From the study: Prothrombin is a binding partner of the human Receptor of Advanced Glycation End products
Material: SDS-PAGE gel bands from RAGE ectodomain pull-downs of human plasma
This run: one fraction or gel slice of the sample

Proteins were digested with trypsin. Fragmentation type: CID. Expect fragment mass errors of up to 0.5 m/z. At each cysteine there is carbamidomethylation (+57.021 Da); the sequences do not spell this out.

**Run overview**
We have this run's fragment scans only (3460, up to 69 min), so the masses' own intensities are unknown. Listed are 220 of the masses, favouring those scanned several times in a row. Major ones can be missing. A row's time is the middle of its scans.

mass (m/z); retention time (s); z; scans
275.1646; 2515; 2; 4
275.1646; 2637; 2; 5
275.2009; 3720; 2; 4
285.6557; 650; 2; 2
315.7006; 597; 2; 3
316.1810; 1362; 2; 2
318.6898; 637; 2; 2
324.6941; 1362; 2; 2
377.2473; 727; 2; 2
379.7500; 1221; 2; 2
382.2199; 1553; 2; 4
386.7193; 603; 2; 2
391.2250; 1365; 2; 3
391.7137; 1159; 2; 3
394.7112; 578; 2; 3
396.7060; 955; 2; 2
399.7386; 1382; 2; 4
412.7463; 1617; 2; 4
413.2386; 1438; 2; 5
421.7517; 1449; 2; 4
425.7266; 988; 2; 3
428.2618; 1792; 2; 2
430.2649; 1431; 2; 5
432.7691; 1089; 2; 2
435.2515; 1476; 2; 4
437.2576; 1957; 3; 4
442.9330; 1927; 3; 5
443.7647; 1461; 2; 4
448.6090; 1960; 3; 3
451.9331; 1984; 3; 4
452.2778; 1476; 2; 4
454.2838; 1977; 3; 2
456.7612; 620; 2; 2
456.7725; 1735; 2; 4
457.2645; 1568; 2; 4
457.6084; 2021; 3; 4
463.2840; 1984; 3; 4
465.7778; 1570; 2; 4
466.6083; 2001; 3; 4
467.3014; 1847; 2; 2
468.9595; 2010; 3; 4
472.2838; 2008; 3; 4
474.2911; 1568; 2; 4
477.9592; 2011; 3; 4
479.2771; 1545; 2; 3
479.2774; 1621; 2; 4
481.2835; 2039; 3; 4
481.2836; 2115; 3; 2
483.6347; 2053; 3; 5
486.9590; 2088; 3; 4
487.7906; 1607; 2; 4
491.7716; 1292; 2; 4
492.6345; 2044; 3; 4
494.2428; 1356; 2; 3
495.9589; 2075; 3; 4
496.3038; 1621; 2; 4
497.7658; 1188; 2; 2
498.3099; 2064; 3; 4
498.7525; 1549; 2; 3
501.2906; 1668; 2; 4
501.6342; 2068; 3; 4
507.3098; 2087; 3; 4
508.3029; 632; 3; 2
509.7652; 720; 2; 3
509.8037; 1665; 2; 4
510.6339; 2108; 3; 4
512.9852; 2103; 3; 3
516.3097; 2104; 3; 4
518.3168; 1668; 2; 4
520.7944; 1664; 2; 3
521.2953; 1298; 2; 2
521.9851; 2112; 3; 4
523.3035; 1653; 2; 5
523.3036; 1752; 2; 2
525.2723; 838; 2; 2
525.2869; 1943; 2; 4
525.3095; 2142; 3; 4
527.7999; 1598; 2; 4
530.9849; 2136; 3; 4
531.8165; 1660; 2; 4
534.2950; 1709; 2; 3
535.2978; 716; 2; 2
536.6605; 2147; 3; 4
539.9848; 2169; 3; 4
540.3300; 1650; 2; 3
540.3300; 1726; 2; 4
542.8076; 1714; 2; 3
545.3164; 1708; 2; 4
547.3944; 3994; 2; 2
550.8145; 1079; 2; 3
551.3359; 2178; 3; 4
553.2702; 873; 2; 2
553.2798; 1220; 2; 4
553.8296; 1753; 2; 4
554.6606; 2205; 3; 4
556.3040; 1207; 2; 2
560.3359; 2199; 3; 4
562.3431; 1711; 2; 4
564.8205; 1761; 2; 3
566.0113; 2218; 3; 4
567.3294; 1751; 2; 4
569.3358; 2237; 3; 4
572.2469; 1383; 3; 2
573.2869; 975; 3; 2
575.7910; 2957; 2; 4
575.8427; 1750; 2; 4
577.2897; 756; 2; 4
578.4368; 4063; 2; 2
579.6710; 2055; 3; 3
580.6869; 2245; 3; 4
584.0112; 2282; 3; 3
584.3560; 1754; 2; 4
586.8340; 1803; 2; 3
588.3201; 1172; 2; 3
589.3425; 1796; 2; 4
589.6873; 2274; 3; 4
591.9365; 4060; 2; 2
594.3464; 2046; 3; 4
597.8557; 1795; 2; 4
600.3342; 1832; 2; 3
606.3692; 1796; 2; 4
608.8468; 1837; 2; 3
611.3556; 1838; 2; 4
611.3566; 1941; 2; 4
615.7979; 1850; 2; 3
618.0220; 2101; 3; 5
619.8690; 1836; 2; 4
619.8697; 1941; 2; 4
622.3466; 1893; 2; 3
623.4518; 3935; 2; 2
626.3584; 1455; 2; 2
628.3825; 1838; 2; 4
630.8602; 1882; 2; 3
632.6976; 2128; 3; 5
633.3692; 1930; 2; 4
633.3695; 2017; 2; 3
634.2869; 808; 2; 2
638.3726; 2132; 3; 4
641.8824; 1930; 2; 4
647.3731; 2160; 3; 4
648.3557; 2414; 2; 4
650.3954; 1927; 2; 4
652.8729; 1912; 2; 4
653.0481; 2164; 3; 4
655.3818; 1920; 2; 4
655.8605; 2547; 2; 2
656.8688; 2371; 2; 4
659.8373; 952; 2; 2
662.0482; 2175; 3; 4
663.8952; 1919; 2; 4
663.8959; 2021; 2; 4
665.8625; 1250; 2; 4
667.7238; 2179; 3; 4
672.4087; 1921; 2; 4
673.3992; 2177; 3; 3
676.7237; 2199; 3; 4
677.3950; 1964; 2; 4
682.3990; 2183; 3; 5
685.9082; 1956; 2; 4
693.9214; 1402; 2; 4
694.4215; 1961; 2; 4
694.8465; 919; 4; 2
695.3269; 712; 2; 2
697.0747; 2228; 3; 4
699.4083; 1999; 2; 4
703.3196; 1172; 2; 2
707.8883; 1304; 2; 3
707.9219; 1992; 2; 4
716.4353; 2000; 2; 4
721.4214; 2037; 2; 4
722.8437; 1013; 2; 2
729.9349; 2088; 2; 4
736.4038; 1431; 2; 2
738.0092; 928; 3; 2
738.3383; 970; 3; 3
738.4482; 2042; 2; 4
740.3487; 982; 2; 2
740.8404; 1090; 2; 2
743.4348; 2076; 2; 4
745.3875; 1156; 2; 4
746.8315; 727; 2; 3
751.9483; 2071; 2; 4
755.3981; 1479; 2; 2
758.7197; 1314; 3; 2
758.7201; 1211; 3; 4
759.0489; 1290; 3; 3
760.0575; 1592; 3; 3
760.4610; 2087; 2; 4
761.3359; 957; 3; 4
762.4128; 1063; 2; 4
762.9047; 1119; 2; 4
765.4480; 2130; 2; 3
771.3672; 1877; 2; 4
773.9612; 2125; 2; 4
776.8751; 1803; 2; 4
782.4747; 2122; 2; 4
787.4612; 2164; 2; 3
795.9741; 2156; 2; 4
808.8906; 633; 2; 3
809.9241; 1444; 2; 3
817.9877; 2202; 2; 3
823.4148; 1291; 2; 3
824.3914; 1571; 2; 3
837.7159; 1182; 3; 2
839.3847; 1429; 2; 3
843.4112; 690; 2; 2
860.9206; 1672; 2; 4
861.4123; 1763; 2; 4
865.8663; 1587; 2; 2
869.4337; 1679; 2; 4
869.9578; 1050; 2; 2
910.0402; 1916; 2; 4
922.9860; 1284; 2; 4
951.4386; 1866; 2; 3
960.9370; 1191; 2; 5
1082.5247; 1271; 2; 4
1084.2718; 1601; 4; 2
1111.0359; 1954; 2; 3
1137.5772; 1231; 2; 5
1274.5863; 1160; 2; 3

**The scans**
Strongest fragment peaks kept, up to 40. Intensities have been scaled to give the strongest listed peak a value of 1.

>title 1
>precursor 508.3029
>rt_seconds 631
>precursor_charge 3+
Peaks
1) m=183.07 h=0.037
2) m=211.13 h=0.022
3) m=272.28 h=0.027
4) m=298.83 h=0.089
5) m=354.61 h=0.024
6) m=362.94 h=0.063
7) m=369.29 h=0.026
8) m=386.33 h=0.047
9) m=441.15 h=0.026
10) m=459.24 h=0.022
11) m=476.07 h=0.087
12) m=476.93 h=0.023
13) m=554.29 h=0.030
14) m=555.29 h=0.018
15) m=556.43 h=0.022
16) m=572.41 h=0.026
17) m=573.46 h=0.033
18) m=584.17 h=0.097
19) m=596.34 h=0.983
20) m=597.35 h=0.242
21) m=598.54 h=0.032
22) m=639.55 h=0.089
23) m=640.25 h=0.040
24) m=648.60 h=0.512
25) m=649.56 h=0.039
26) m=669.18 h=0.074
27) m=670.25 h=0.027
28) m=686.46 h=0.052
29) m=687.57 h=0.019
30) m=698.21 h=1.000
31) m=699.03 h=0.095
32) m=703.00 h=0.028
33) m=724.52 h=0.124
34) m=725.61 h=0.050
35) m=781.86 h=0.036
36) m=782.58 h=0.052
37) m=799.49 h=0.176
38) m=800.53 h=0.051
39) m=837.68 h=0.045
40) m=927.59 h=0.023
Fragment matches: y2 +PR 272.28, y3 +N 386.33, y5 +PI 596.34, y5++ 298.83, y6 +K 724.52, y6++ 362.94, y7 +I 837.68, y8++ +L 476.07, y10++ +SE 584.17, y11++ +E 648.60, y12++ +V 698.21, b5 573.46, b6 +L 686.46, b7 +I 799.49, b8 +K 927.59, y3-NH3 369.29, y11-H2O++ 639.55, b2-NH3 211.13, b5-NH3 556.43, y5 M+1 597.35, b6 M+1 687.57, y6 M+1 725.61, b7 M+1 800.53
Putative peptide: KVESELIKPINPR
Assignment confidence: 99%
From: Vitamin K-dependent protein S (PROS1, P07225)

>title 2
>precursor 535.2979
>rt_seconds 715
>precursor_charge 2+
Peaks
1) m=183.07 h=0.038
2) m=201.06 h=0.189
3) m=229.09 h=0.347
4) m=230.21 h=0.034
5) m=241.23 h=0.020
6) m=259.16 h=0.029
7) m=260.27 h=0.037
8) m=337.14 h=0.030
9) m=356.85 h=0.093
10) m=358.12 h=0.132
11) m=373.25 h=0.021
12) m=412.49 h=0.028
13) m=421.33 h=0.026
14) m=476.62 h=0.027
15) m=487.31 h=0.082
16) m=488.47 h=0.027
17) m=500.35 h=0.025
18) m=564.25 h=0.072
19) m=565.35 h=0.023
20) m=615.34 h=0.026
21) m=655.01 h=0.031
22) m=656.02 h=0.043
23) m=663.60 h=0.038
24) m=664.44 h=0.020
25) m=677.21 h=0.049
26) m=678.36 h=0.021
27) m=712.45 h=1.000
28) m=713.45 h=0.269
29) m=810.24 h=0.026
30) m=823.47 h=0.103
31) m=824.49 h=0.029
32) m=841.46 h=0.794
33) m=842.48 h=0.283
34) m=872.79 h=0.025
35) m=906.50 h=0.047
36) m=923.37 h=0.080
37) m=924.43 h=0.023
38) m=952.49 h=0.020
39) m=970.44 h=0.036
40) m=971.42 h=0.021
Fragment matches: y2 +IK 260.27, y3 +L 373.25, y4 +N 487.31, y5 +Q 615.34, y6 +P 712.45, y6++ 356.85, y7 +E 841.46, y7++ 421.33, y8 +E 970.44, b2 +VE 229.09, b3 +E 358.12, b7 810.24, b8 +I 923.37, y7-H2O 823.47, y8-H2O 952.49, b8-NH3 906.50, a2 201.06, y4 M+1 488.47, y6 M+1 713.45, y7 M+1 842.48, b8 M+1 924.43, y8 M+1 971.42
Putative peptide: VEEPQNLIK
Assignment confidence: 99%
From: Albumin (ALB, P02768)

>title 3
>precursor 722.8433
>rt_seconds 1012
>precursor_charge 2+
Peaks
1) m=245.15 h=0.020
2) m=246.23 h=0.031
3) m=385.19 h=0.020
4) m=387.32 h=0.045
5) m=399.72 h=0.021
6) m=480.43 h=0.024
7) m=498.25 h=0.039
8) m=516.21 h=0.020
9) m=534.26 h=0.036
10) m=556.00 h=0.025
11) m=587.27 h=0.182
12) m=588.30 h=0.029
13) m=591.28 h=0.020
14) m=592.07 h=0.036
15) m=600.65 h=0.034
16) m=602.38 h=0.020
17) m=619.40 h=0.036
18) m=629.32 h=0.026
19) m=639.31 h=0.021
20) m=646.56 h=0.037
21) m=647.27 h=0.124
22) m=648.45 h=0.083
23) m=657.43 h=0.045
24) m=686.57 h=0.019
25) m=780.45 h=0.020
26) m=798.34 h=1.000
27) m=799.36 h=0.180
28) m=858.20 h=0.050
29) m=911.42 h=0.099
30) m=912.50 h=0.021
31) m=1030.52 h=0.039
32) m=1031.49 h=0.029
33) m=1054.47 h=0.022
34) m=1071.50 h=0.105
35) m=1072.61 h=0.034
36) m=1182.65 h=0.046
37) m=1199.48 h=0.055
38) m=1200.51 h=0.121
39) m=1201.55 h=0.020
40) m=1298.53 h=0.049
Fragment matches: y2 +VK 246.23, y5 +PED 587.27, y7 +PN 798.34, y7++ 399.72, y8 +L 911.42, y9 +C 1071.50, y10 +Q[+0.9840] 1200.51, y10++ 600.65, b2 +LM 245.15, b4 +Q[+0.9840]C 534.26, b5 +L 647.27, b10 1199.48, b11 +V 1298.53, y7-H2O 780.45, y9-NH3 1054.47, y10-H2O 1182.65, b4-H2O 516.21, b5-H2O 629.32, a5 619.40, y5 M+1 588.30, y7 M+1 799.36, y8 M+1 912.50, y9 M+1 1072.61, y10 M+1 1201.55
Putative peptide: LMQ[+0.9840]CLPNPEDVK
Assignment confidence: 99%
From: C4b-binding protein alpha chain (C4BPA, P04003)

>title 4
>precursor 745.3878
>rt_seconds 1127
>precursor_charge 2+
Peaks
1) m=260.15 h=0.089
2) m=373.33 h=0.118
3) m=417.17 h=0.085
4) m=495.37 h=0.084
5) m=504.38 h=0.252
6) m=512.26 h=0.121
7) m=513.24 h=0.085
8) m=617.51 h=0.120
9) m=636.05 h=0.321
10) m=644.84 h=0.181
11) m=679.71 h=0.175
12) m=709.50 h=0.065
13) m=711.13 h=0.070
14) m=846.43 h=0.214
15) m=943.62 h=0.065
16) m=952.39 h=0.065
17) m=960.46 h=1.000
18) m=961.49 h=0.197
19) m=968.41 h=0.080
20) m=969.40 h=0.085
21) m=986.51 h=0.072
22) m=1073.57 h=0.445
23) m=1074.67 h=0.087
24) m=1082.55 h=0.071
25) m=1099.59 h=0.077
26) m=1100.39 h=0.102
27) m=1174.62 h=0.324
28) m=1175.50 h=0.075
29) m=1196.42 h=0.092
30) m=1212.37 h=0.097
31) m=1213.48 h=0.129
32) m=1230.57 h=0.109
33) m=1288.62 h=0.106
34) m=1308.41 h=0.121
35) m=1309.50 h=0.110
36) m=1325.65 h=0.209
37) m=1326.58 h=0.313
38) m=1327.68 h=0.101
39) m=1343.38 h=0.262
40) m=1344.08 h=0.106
Fragment matches: y2 +IK 260.15, y3 +L 373.33, y4 +M 504.38, y5 +I 617.51, y7 +ND 846.43, y8 +N 960.46, y9 +L 1073.57, y10 +T 1174.62, y11 +N 1288.62, y11++ 644.84, b4 417.17, b9 986.51, b11 +ML 1230.57, y8-NH3 943.62, y11-H2O++ 636.05, b5-H2O 512.26, b9-H2O 968.41, b9-NH3 969.40, b10-H2O 1099.59, b10-NH3 1100.39, b11-NH3 1213.48, b12-H2O 1325.65, b12-NH3 1326.58, y8 M+1 961.49, y9 M+1 1074.67, y10 M+1 1175.50, b12-NH3 M+1 1327.68
Putative peptide: NSNTLNNDIMLIK
Assignment confidence: 99%
From: Serine protease 1 (PRSS1, P00760, Bos taurus), a common contaminant

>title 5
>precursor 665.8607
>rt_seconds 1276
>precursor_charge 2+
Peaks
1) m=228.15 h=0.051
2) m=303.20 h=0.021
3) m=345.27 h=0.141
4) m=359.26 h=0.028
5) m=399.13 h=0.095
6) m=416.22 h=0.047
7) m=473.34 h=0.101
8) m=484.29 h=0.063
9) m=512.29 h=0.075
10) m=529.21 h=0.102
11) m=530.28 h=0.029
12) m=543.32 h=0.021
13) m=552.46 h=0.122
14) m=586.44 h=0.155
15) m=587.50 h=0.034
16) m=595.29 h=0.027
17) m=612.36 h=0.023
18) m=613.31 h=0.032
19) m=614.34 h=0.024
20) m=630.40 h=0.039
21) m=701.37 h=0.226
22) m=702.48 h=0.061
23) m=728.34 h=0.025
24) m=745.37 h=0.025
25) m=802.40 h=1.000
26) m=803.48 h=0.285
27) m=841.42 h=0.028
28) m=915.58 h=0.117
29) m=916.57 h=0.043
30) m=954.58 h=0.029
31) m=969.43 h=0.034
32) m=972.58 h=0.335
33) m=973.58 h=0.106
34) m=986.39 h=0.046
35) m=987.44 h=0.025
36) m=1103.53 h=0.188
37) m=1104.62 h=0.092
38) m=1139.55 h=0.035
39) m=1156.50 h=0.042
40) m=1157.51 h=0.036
Fragment matches: y3 +GLR 345.27, y4 +Q 473.34, y5 +L 586.44, y6 +D 701.37, y7 +T 802.40, y8 +I 915.58, y9 +G 972.58, y10 +M 1103.53, y10++ 552.46, b2 +LN 228.15, b3 +M 359.26, b4 +G 416.22, b5 +I 529.21, b6 +T 630.40, b7 +D 745.37, b9 +LQ 986.39, b11 +GL 1156.50, y9-H2O 954.58, y10-H2O++ 543.32, b4-NH3 399.13, b5-NH3 512.29, b6-H2O 612.36, b6-NH3 613.31, b7-NH3 728.34, b8-NH3 841.42, b9-NH3 969.43, b11-NH3 1139.55, b5 M+1 530.28, y5 M+1 587.50, y6 M+1 702.48, y7 M+1 803.48, y8 M+1 916.57, y9 M+1 973.58, b9 M+1 987.44, y10 M+1 1104.62, b11 M+1 1157.51
Putative peptide: LNMGITDLQGLR
Assignment confidence: 98%
From: Complement C4-A (C4A, P0C0L4) (or a close relative)

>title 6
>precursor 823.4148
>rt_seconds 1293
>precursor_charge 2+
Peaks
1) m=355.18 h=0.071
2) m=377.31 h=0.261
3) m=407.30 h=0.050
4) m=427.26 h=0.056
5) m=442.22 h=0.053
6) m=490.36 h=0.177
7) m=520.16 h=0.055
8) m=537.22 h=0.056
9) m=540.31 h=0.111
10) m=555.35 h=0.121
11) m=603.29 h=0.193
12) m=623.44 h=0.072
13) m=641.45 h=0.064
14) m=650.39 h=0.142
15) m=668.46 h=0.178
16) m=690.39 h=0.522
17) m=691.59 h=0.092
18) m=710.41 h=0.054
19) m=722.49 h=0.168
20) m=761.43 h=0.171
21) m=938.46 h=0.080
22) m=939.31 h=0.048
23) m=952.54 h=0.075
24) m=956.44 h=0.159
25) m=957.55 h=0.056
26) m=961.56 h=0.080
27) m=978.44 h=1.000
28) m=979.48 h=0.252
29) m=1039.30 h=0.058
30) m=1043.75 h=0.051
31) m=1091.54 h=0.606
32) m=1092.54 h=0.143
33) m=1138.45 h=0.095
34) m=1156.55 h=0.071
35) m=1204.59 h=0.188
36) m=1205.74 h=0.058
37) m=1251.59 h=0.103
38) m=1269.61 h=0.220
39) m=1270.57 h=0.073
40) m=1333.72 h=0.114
Fragment matches: y3 +SDR 377.31, y4 +I 490.36, y5 +L 603.29, y6 +S 690.39, y7 +A 761.43, y9 +CG 978.44, y10 +L 1091.54, y11 +L 1204.59, y12 +E 1333.72, b4 442.22, b5 +L 555.35, b6 +L 668.46, b9 +CGA 956.44, b11 +SL 1156.55, b12 +I 1269.61, y9-NH3 961.56, y13-H2O++ 722.49, b5-H2O 537.22, b6-H2O 650.39, b9-H2O 938.46, b12-H2O 1251.59, b9-H2O M+1 939.31, b9 M+1 957.55, y9 M+1 979.48, y10 M+1 1092.54, y11 M+1 1205.74, b12 M+1 1270.57
Putative peptide: SPQELLCGASLISDR
Assignment confidence: 99%
From: Prothrombin (F2, P00734)

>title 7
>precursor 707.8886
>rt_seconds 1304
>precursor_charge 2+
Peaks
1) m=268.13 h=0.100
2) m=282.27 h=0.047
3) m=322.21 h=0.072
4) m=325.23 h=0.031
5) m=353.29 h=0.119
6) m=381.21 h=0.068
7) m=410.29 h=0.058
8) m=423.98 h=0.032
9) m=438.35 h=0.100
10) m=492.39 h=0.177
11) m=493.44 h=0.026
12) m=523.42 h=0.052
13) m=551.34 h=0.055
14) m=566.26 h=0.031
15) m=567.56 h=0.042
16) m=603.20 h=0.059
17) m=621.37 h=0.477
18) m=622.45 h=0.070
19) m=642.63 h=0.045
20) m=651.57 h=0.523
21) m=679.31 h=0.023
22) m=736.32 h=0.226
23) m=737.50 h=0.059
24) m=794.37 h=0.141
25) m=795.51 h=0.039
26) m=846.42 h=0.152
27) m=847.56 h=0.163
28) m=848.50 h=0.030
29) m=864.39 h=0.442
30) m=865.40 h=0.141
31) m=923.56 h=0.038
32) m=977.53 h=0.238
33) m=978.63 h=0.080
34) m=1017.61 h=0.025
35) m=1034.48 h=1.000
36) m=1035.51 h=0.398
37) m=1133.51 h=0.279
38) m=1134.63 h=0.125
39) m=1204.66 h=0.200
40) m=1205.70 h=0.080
Fragment matches: y2 +FR 322.21, y4 +GI 492.39, y5 +E 621.37, y6 +D 736.32, y7 +Q 864.39, y8 +I 977.53, y9 +G 1034.48, y10 +V 1133.51, y10++ 567.56, y11 +A 1204.66, y12++ +P 651.57, b3 +LPA 282.27, b4 +V 381.21, b5 +G 438.35, b6 +I 551.34, b7 +Q 679.31, b8 +D 794.37, b9 +E 923.56, y7-H2O 846.42, y9-NH3 1017.61, a4 353.29, a5 410.29, a6 523.42, y4 M+1 493.44, y5 M+1 622.45, y6 M+1 737.50, b8 M+1 795.51, y7 M+1 865.40, y8 M+1 978.63, y9 M+1 1035.51, y10 M+1 1134.63, y11 M+1 1205.70
Putative peptide: LPAVGIQDEGIFR
Assignment confidence: 99%
From: Advanced glycosylation end product-specific receptor (AGER, Q15109)

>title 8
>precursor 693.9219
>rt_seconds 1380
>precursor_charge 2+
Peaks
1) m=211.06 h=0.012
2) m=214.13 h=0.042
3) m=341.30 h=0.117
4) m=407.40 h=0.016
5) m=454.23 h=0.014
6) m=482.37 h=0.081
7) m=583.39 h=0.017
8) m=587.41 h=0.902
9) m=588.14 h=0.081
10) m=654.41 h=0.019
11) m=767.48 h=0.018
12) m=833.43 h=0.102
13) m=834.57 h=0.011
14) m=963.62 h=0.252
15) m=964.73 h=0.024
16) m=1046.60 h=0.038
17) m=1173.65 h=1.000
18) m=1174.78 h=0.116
Fragment matches: y3 +PPK 341.30, y4 +L 454.23, y5 +E 583.39, y6 +A 654.41, y7 +I 767.48, y9 +PV 963.62, y9++ 482.37, y11 +PL 1173.65, y11++ 587.41, b2 +NV 214.13, b10 1046.60, y9 M+1 964.73, y11 M+1 1174.78
Putative peptide: NVPLPVIAELPPK
Assignment confidence: 99%
From: Immunoglobulin heavy constant mu (IGHM, P01871) (or a close relative)

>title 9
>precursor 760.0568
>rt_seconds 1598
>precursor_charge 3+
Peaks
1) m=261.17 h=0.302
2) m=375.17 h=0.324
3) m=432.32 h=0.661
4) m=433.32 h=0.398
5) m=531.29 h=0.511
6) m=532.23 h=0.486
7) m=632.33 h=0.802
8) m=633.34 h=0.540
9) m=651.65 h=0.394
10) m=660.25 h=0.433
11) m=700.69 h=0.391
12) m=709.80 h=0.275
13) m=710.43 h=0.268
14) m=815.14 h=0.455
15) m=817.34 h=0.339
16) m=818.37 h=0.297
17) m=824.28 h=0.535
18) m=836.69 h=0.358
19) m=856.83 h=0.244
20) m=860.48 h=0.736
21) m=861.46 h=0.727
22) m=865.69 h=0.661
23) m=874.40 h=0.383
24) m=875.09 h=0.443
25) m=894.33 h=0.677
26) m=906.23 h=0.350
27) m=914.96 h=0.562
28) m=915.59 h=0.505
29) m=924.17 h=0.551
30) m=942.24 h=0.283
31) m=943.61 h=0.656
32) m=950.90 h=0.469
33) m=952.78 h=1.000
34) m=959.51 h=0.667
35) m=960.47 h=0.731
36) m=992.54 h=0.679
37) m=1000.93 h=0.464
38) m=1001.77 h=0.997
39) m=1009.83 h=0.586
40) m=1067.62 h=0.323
Fragment matches: y2 +NK 261.17, y3 +N 375.17, y4 +G 432.32, y5 +V 531.29, y6 +T 632.33, y8 +DL 860.48, y9 +V 959.51, y15++ 836.69, y16++ +D 894.33, y17++ +I 950.90, b11++ 660.25, b12++ +V 709.80, b14++ +DL 824.28, b15++ +T 874.40, b16++ +V 924.17, b17++ +G 952.78, b18++ +N 1009.83, y17-NH3++ 942.24, b7-H2O 817.34
Putative peptide: YNTIDDLKDQIVDLTVGNNK
Assignment confidence: 99%
From: Keratin, type I cytoskeletal 9 (KRT9, P35527) (or a close relative), a common contaminant

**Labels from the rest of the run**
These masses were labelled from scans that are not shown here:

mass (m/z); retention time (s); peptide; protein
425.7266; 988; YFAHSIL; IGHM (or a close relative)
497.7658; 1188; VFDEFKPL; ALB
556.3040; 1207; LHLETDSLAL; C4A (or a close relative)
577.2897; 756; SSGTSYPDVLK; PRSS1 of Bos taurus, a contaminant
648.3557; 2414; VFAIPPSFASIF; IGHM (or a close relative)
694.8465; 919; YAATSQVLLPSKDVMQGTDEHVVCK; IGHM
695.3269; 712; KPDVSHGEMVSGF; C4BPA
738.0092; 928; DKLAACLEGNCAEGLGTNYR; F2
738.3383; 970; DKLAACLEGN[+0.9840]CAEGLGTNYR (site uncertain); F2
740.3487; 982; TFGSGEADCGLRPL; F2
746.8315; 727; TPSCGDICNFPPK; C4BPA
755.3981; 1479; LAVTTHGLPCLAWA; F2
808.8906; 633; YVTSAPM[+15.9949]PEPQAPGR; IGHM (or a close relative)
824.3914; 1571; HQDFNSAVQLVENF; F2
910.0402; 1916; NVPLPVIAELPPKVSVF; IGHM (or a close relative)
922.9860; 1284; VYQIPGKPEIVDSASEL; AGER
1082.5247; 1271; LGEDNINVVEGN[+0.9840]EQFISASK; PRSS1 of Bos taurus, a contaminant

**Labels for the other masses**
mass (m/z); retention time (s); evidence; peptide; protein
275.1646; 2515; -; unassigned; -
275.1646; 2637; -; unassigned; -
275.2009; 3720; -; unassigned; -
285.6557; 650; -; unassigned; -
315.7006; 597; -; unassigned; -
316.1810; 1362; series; probably an ethoxylated polymer, one of a series 44.026 Da apart in neutral mass; -
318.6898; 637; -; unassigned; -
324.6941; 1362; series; probably an ethoxylated polymer, one of a series 44.026 Da apart in neutral mass; -
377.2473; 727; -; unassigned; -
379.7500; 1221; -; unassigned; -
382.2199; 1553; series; probably an ethoxylated polymer, one of a series 44.026 Da apart in neutral mass; -
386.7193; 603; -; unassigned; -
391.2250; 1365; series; probably an ethoxylated polymer, one of a series 44.026 Da apart in neutral mass; -
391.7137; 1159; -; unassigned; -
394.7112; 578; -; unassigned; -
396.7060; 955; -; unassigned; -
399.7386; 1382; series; probably an ethoxylated polymer, one of a series 44.026 Da apart in neutral mass; -
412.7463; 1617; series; probably an ethoxylated polymer, one of a series 44.026 Da apart in neutral mass; -
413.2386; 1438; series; probably an ethoxylated polymer, one of a series 44.026 Da apart in neutral mass; -
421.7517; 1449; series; probably an ethoxylated polymer, one of a series 44.026 Da apart in neutral mass; -
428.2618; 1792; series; probably an ethoxylated polymer, one of a series 44.026 Da apart in neutral mass; -
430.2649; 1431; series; probably an ethoxylated polymer, one of a series 44.026 Da apart in neutral mass; -
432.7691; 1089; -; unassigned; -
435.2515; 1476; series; probably an ethoxylated polymer, one of a series 44.026 Da apart in neutral mass; -
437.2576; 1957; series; probably an ethoxylated polymer, one of a series 44.026 Da apart in neutral mass; -
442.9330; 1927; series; probably an ethoxylated polymer, one of a series 44.026 Da apart in neutral mass; -
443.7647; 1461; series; probably an ethoxylated polymer, one of a series 44.026 Da apart in neutral mass; -
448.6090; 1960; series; probably an ethoxylated polymer, one of a series 44.026 Da apart in neutral mass; -
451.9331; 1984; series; probably an ethoxylated polymer, one of a series 44.026 Da apart in neutral mass; -
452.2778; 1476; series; probably an ethoxylated polymer, one of a series 44.026 Da apart in neutral mass; -
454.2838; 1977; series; probably an ethoxylated polymer, one of a series 44.026 Da apart in neutral mass; -
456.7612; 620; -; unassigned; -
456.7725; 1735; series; probably an ethoxylated polymer, one of a series 44.026 Da apart in neutral mass; -
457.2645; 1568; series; probably an ethoxylated polymer, one of a series 44.026 Da apart in neutral mass; -
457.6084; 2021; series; probably an ethoxylated polymer, one of a series 44.026 Da apart in neutral mass; -
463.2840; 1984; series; probably an ethoxylated polymer, one of a series 44.026 Da apart in neutral mass; -
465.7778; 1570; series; probably an ethoxylated polymer, one of a series 44.026 Da apart in neutral mass; -
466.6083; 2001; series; probably an ethoxylated polymer, one of a series 44.026 Da apart in neutral mass; -
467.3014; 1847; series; probably an ethoxylated polymer, one of a series 44.026 Da apart in neutral mass; -
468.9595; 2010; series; probably an ethoxylated polymer, one of a series 44.026 Da apart in neutral mass; -
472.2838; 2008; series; probably an ethoxylated polymer, one of a series 44.026 Da apart in neutral mass; -
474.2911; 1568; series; probably an ethoxylated polymer, one of a series 44.026 Da apart in neutral mass; -
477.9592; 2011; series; probably an ethoxylated polymer, one of a series 44.026 Da apart in neutral mass; -
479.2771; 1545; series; probably an ethoxylated polymer, one of a series 44.026 Da apart in neutral mass; -
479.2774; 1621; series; probably an ethoxylated polymer, one of a series 44.026 Da apart in neutral mass; -
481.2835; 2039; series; probably an ethoxylated polymer, one of a series 44.026 Da apart in neutral mass; -
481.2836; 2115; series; probably an ethoxylated polymer, one of a series 44.026 Da apart in neutral mass; -
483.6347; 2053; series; probably an ethoxylated polymer, one of a series 44.026 Da apart in neutral mass; -
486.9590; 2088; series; probably an ethoxylated polymer, one of a series 44.026 Da apart in neutral mass; -
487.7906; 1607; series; probably an ethoxylated polymer, one of a series 44.026 Da apart in neutral mass; -
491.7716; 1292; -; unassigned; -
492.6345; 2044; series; probably an ethoxylated polymer, one of a series 44.026 Da apart in neutral mass; -
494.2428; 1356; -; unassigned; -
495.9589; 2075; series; probably an ethoxylated polymer, one of a series 44.026 Da apart in neutral mass; -
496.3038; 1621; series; probably an ethoxylated polymer, one of a series 44.026 Da apart in neutral mass; -
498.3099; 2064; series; probably an ethoxylated polymer, one of a series 44.026 Da apart in neutral mass; -
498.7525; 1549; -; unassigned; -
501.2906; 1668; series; probably an ethoxylated polymer, one of a series 44.026 Da apart in neutral mass; -
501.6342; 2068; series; probably an ethoxylated polymer, one of a series 44.026 Da apart in neutral mass; -
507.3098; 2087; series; probably an ethoxylated polymer, one of a series 44.026 Da apart in neutral mass; -
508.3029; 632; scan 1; KVESELIKPINPR; PROS1
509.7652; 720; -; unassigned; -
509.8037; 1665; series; probably an ethoxylated polymer, one of a series 44.026 Da apart in neutral mass; -
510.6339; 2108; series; probably an ethoxylated polymer, one of a series 44.026 Da apart in neutral mass; -
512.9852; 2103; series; probably an ethoxylated polymer, one of a series 44.026 Da apart in neutral mass; -
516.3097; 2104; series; probably an ethoxylated polymer, one of a series 44.026 Da apart in neutral mass; -
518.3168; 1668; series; probably an ethoxylated polymer, one of a series 44.026 Da apart in neutral mass; -
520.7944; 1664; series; probably an ethoxylated polymer, one of a series 44.026 Da apart in neutral mass; -
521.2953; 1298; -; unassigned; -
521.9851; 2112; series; probably an ethoxylated polymer, one of a series 44.026 Da apart in neutral mass; -
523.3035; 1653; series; probably an ethoxylated polymer, one of a series 44.026 Da apart in neutral mass; -
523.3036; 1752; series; probably an ethoxylated polymer, one of a series 44.026 Da apart in neutral mass; -
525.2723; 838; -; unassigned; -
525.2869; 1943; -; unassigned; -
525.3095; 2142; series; probably an ethoxylated polymer, one of a series 44.026 Da apart in neutral mass; -
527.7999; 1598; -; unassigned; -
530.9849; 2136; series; probably an ethoxylated polymer, one of a series 44.026 Da apart in neutral mass; -
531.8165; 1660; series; probably an ethoxylated polymer, one of a series 44.026 Da apart in neutral mass; -
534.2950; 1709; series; probably an ethoxylated polymer, one of a series 44.026 Da apart in neutral mass; -
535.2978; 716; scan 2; VEEPQNLIK; ALB
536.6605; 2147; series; probably an ethoxylated polymer, one of a series 44.026 Da apart in neutral mass; -
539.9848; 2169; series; probably an ethoxylated polymer, one of a series 44.026 Da apart in neutral mass; -
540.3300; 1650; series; probably an ethoxylated polymer, one of a series 44.026 Da apart in neutral mass; -
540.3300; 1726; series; probably an ethoxylated polymer, one of a series 44.026 Da apart in neutral mass; -
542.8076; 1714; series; probably an ethoxylated polymer, one of a series 44.026 Da apart in neutral mass; -
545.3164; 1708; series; probably an ethoxylated polymer, one of a series 44.026 Da apart in neutral mass; -
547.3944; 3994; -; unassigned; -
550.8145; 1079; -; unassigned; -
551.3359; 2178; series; probably an ethoxylated polymer, one of a series 44.026 Da apart in neutral mass; -
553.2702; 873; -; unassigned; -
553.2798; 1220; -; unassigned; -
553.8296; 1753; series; probably an ethoxylated polymer, one of a series 44.026 Da apart in neutral mass; -
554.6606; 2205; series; probably an ethoxylated polymer, one of a series 44.026 Da apart in neutral mass; -
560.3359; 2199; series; probably an ethoxylated polymer, one of a series 44.026 Da apart in neutral mass; -
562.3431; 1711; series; probably an ethoxylated polymer, one of a series 44.026 Da apart in neutral mass; -
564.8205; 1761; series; probably an ethoxylated polymer, one of a series 44.026 Da apart in neutral mass; -
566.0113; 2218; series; probably an ethoxylated polymer, one of a series 44.026 Da apart in neutral mass; -
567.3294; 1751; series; probably an ethoxylated polymer, one of a series 44.026 Da apart in neutral mass; -
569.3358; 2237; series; probably an ethoxylated polymer, one of a series 44.026 Da apart in neutral mass; -
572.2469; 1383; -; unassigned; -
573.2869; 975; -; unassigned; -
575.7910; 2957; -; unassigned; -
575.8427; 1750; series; probably an ethoxylated polymer, one of a series 44.026 Da apart in neutral mass; -
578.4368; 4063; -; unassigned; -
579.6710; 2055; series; probably an ethoxylated polymer, one of a series 44.026 Da apart in neutral mass; -
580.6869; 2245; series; probably an ethoxylated polymer, one of a series 44.026 Da apart in neutral mass; -
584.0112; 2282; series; probably an ethoxylated polymer, one of a series 44.026 Da apart in neutral mass; -
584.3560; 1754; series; probably an ethoxylated polymer, one of a series 44.026 Da apart in neutral mass; -
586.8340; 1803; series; probably an ethoxylated polymer, one of a series 44.026 Da apart in neutral mass; -
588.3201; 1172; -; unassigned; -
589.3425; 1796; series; probably an ethoxylated polymer, one of a series 44.026 Da apart in neutral mass; -
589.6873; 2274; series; probably an ethoxylated polymer, one of a series 44.026 Da apart in neutral mass; -
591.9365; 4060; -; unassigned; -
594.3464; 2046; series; probably an ethoxylated polymer, one of a series 44.026 Da apart in neutral mass; -
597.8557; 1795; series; probably an ethoxylated polymer, one of a series 44.026 Da apart in neutral mass; -
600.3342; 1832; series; probably an ethoxylated polymer, one of a series 44.026 Da apart in neutral mass; -
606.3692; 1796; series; probably an ethoxylated polymer, one of a series 44.026 Da apart in neutral mass; -
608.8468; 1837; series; probably an ethoxylated polymer, one of a series 44.026 Da apart in neutral mass; -
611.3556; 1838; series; probably an ethoxylated polymer, one of a series 44.026 Da apart in neutral mass; -
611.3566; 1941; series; probably an ethoxylated polymer, one of a series 44.026 Da apart in neutral mass; -
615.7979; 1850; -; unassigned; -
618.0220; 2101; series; probably an ethoxylated polymer, one of a series 44.026 Da apart in neutral mass; -
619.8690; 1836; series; probably an ethoxylated polymer, one of a series 44.026 Da apart in neutral mass; -
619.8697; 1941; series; probably an ethoxylated polymer, one of a series 44.026 Da apart in neutral mass; -
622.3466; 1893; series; probably an ethoxylated polymer, one of a series 44.026 Da apart in neutral mass; -
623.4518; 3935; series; probably an ethoxylated polymer, one of a series 44.026 Da apart in neutral mass; -
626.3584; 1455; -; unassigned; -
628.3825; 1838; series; probably an ethoxylated polymer, one of a series 44.026 Da apart in neutral mass; -
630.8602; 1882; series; probably an ethoxylated polymer, one of a series 44.026 Da apart in neutral mass; -
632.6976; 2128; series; probably an ethoxylated polymer, one of a series 44.026 Da apart in neutral mass; -
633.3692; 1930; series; probably an ethoxylated polymer, one of a series 44.026 Da apart in neutral mass; -
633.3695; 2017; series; probably an ethoxylated polymer, one of a series 44.026 Da apart in neutral mass; -
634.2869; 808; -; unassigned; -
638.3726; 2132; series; probably an ethoxylated polymer, one of a series 44.026 Da apart in neutral mass; -
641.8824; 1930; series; probably an ethoxylated polymer, one of a series 44.026 Da apart in neutral mass; -
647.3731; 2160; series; probably an ethoxylated polymer, one of a series 44.026 Da apart in neutral mass; -
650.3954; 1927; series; probably an ethoxylated polymer, one of a series 44.026 Da apart in neutral mass; -
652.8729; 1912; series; probably an ethoxylated polymer, one of a series 44.026 Da apart in neutral mass; -
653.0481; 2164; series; probably an ethoxylated polymer, one of a series 44.026 Da apart in neutral mass; -
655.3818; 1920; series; probably an ethoxylated polymer, one of a series 44.026 Da apart in neutral mass; -
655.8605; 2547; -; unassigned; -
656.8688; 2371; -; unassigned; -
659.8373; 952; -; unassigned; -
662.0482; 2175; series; probably an ethoxylated polymer, one of a series 44.026 Da apart in neutral mass; -
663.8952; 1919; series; probably an ethoxylated polymer, one of a series 44.026 Da apart in neutral mass; -
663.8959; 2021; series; probably an ethoxylated polymer, one of a series 44.026 Da apart in neutral mass; -
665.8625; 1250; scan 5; LNMGITDLQGLR; C4A (or a close relative)
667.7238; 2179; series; probably an ethoxylated polymer, one of a series 44.026 Da apart in neutral mass; -
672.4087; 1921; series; probably an ethoxylated polymer, one of a series 44.026 Da apart in neutral mass; -
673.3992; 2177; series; probably an ethoxylated polymer, one of a series 44.026 Da apart in neutral mass; -
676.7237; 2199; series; probably an ethoxylated polymer, one of a series 44.026 Da apart in neutral mass; -
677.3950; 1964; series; probably an ethoxylated polymer, one of a series 44.026 Da apart in neutral mass; -
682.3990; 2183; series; probably an ethoxylated polymer, one of a series 44.026 Da apart in neutral mass; -
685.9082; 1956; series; probably an ethoxylated polymer, one of a series 44.026 Da apart in neutral mass; -
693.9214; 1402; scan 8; NVPLPVIAELPPK; IGHM (or a close relative)
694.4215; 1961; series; probably an ethoxylated polymer, one of a series 44.026 Da apart in neutral mass; -
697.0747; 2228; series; probably an ethoxylated polymer, one of a series 44.026 Da apart in neutral mass; -
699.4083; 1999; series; probably an ethoxylated polymer, one of a series 44.026 Da apart in neutral mass; -
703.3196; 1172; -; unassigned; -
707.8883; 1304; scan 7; LPAVGIQDEGIFR; AGER
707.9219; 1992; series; probably an ethoxylated polymer, one of a series 44.026 Da apart in neutral mass; -
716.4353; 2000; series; probably an ethoxylated polymer, one of a series 44.026 Da apart in neutral mass; -
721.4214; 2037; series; probably an ethoxylated polymer, one of a series 44.026 Da apart in neutral mass; -
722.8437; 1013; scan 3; LMQ[+0.9840]CLPNPEDVK; C4BPA
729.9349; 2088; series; probably an ethoxylated polymer, one of a series 44.026 Da apart in neutral mass; -
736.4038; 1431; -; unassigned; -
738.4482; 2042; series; probably an ethoxylated polymer, one of a series 44.026 Da apart in neutral mass; -
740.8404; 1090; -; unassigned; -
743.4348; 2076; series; probably an ethoxylated polymer, one of a series 44.026 Da apart in neutral mass; -
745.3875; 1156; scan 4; NSNTLNNDIMLIK; PRSS1 of Bos taurus, a contaminant
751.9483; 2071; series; probably an ethoxylated polymer, one of a series 44.026 Da apart in neutral mass; -
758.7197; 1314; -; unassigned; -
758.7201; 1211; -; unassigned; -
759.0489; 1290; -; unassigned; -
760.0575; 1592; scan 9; YNTIDDLKDQIVDLTVGNNK; KRT9 (or a close relative), a contaminant
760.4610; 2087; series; probably an ethoxylated polymer, one of a series 44.026 Da apart in neutral mass; -
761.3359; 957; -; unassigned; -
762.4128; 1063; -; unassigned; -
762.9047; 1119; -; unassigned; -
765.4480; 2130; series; probably an ethoxylated polymer, one of a series 44.026 Da apart in neutral mass; -
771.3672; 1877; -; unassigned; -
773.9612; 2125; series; probably an ethoxylated polymer, one of a series 44.026 Da apart in neutral mass; -
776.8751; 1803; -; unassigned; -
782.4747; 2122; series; probably an ethoxylated polymer, one of a series 44.026 Da apart in neutral mass; -
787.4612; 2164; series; probably an ethoxylated polymer, one of a series 44.026 Da apart in neutral mass; -
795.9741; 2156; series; probably an ethoxylated polymer, one of a series 44.026 Da apart in neutral mass; -
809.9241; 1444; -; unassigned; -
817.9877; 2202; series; probably an ethoxylated polymer, one of a series 44.026 Da apart in neutral mass; -
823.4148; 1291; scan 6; SPQELLCGASLISDR; F2
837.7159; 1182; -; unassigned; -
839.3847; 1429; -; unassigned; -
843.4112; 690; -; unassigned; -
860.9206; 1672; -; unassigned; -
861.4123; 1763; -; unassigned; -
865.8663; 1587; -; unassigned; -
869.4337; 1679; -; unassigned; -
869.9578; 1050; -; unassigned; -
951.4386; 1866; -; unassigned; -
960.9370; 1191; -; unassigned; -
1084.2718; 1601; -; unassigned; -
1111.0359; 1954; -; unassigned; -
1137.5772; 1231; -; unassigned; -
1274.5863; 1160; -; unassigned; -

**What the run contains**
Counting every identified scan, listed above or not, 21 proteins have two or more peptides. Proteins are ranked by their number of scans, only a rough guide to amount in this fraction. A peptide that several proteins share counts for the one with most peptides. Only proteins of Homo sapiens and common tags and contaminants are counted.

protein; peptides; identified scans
Albumin (ALB, P02768); 41; 84
C4b-binding protein alpha chain (C4BPA, P04003); 31; 75
Immunoglobulin heavy constant mu (IGHM, P01871); 21; 73
Prothrombin (F2, P00734); 30; 72
Complement C4-A (C4A, P0C0L4) (or a close relative); 29; 56
Serine protease 1 (PRSS1, P00760, Bos taurus), a common contaminant; 24; 50
Keratin, type II cytoskeletal 1 (KRT1, P04264), a common contaminant; 22; 42
Advanced glycosylation end product-specific receptor (AGER, Q15109); 12; 23
Keratin, type I cytoskeletal 10 (KRT10, P13645), a common contaminant; 11; 20
Vitamin K-dependent protein S (PROS1, P07225); 7; 15
Kininogen-1 (KNG1, P01042); 8; 13
Keratin, type I cytoskeletal 9 (KRT9, P35527), a common contaminant; 6; 13
Keratin, type II cytoskeletal 2 epidermal (KRT2, P35908), a common contaminant; 6; 10
Chymotrypsinogen A (P00766, Bos taurus), a common contaminant; 5; 7
Immunoglobulin gamma-1 heavy chain (P0DOX5) (or a close relative); 4; 6
Complement C3 (C3, P01024); 3; 5
Fibrinogen alpha chain (FGA, P02671); 3; 4
Alpha-1-antitrypsin (SERPINA1, P01009); 2; 4
Keratin, type I cytoskeletal 14 (KRT14, P02533), a common contaminant; 2; 3
Complement C1s subcomponent (C1S, P09871); 2; 3
Fibrinogen beta chain (FGB, P02675); 2; 2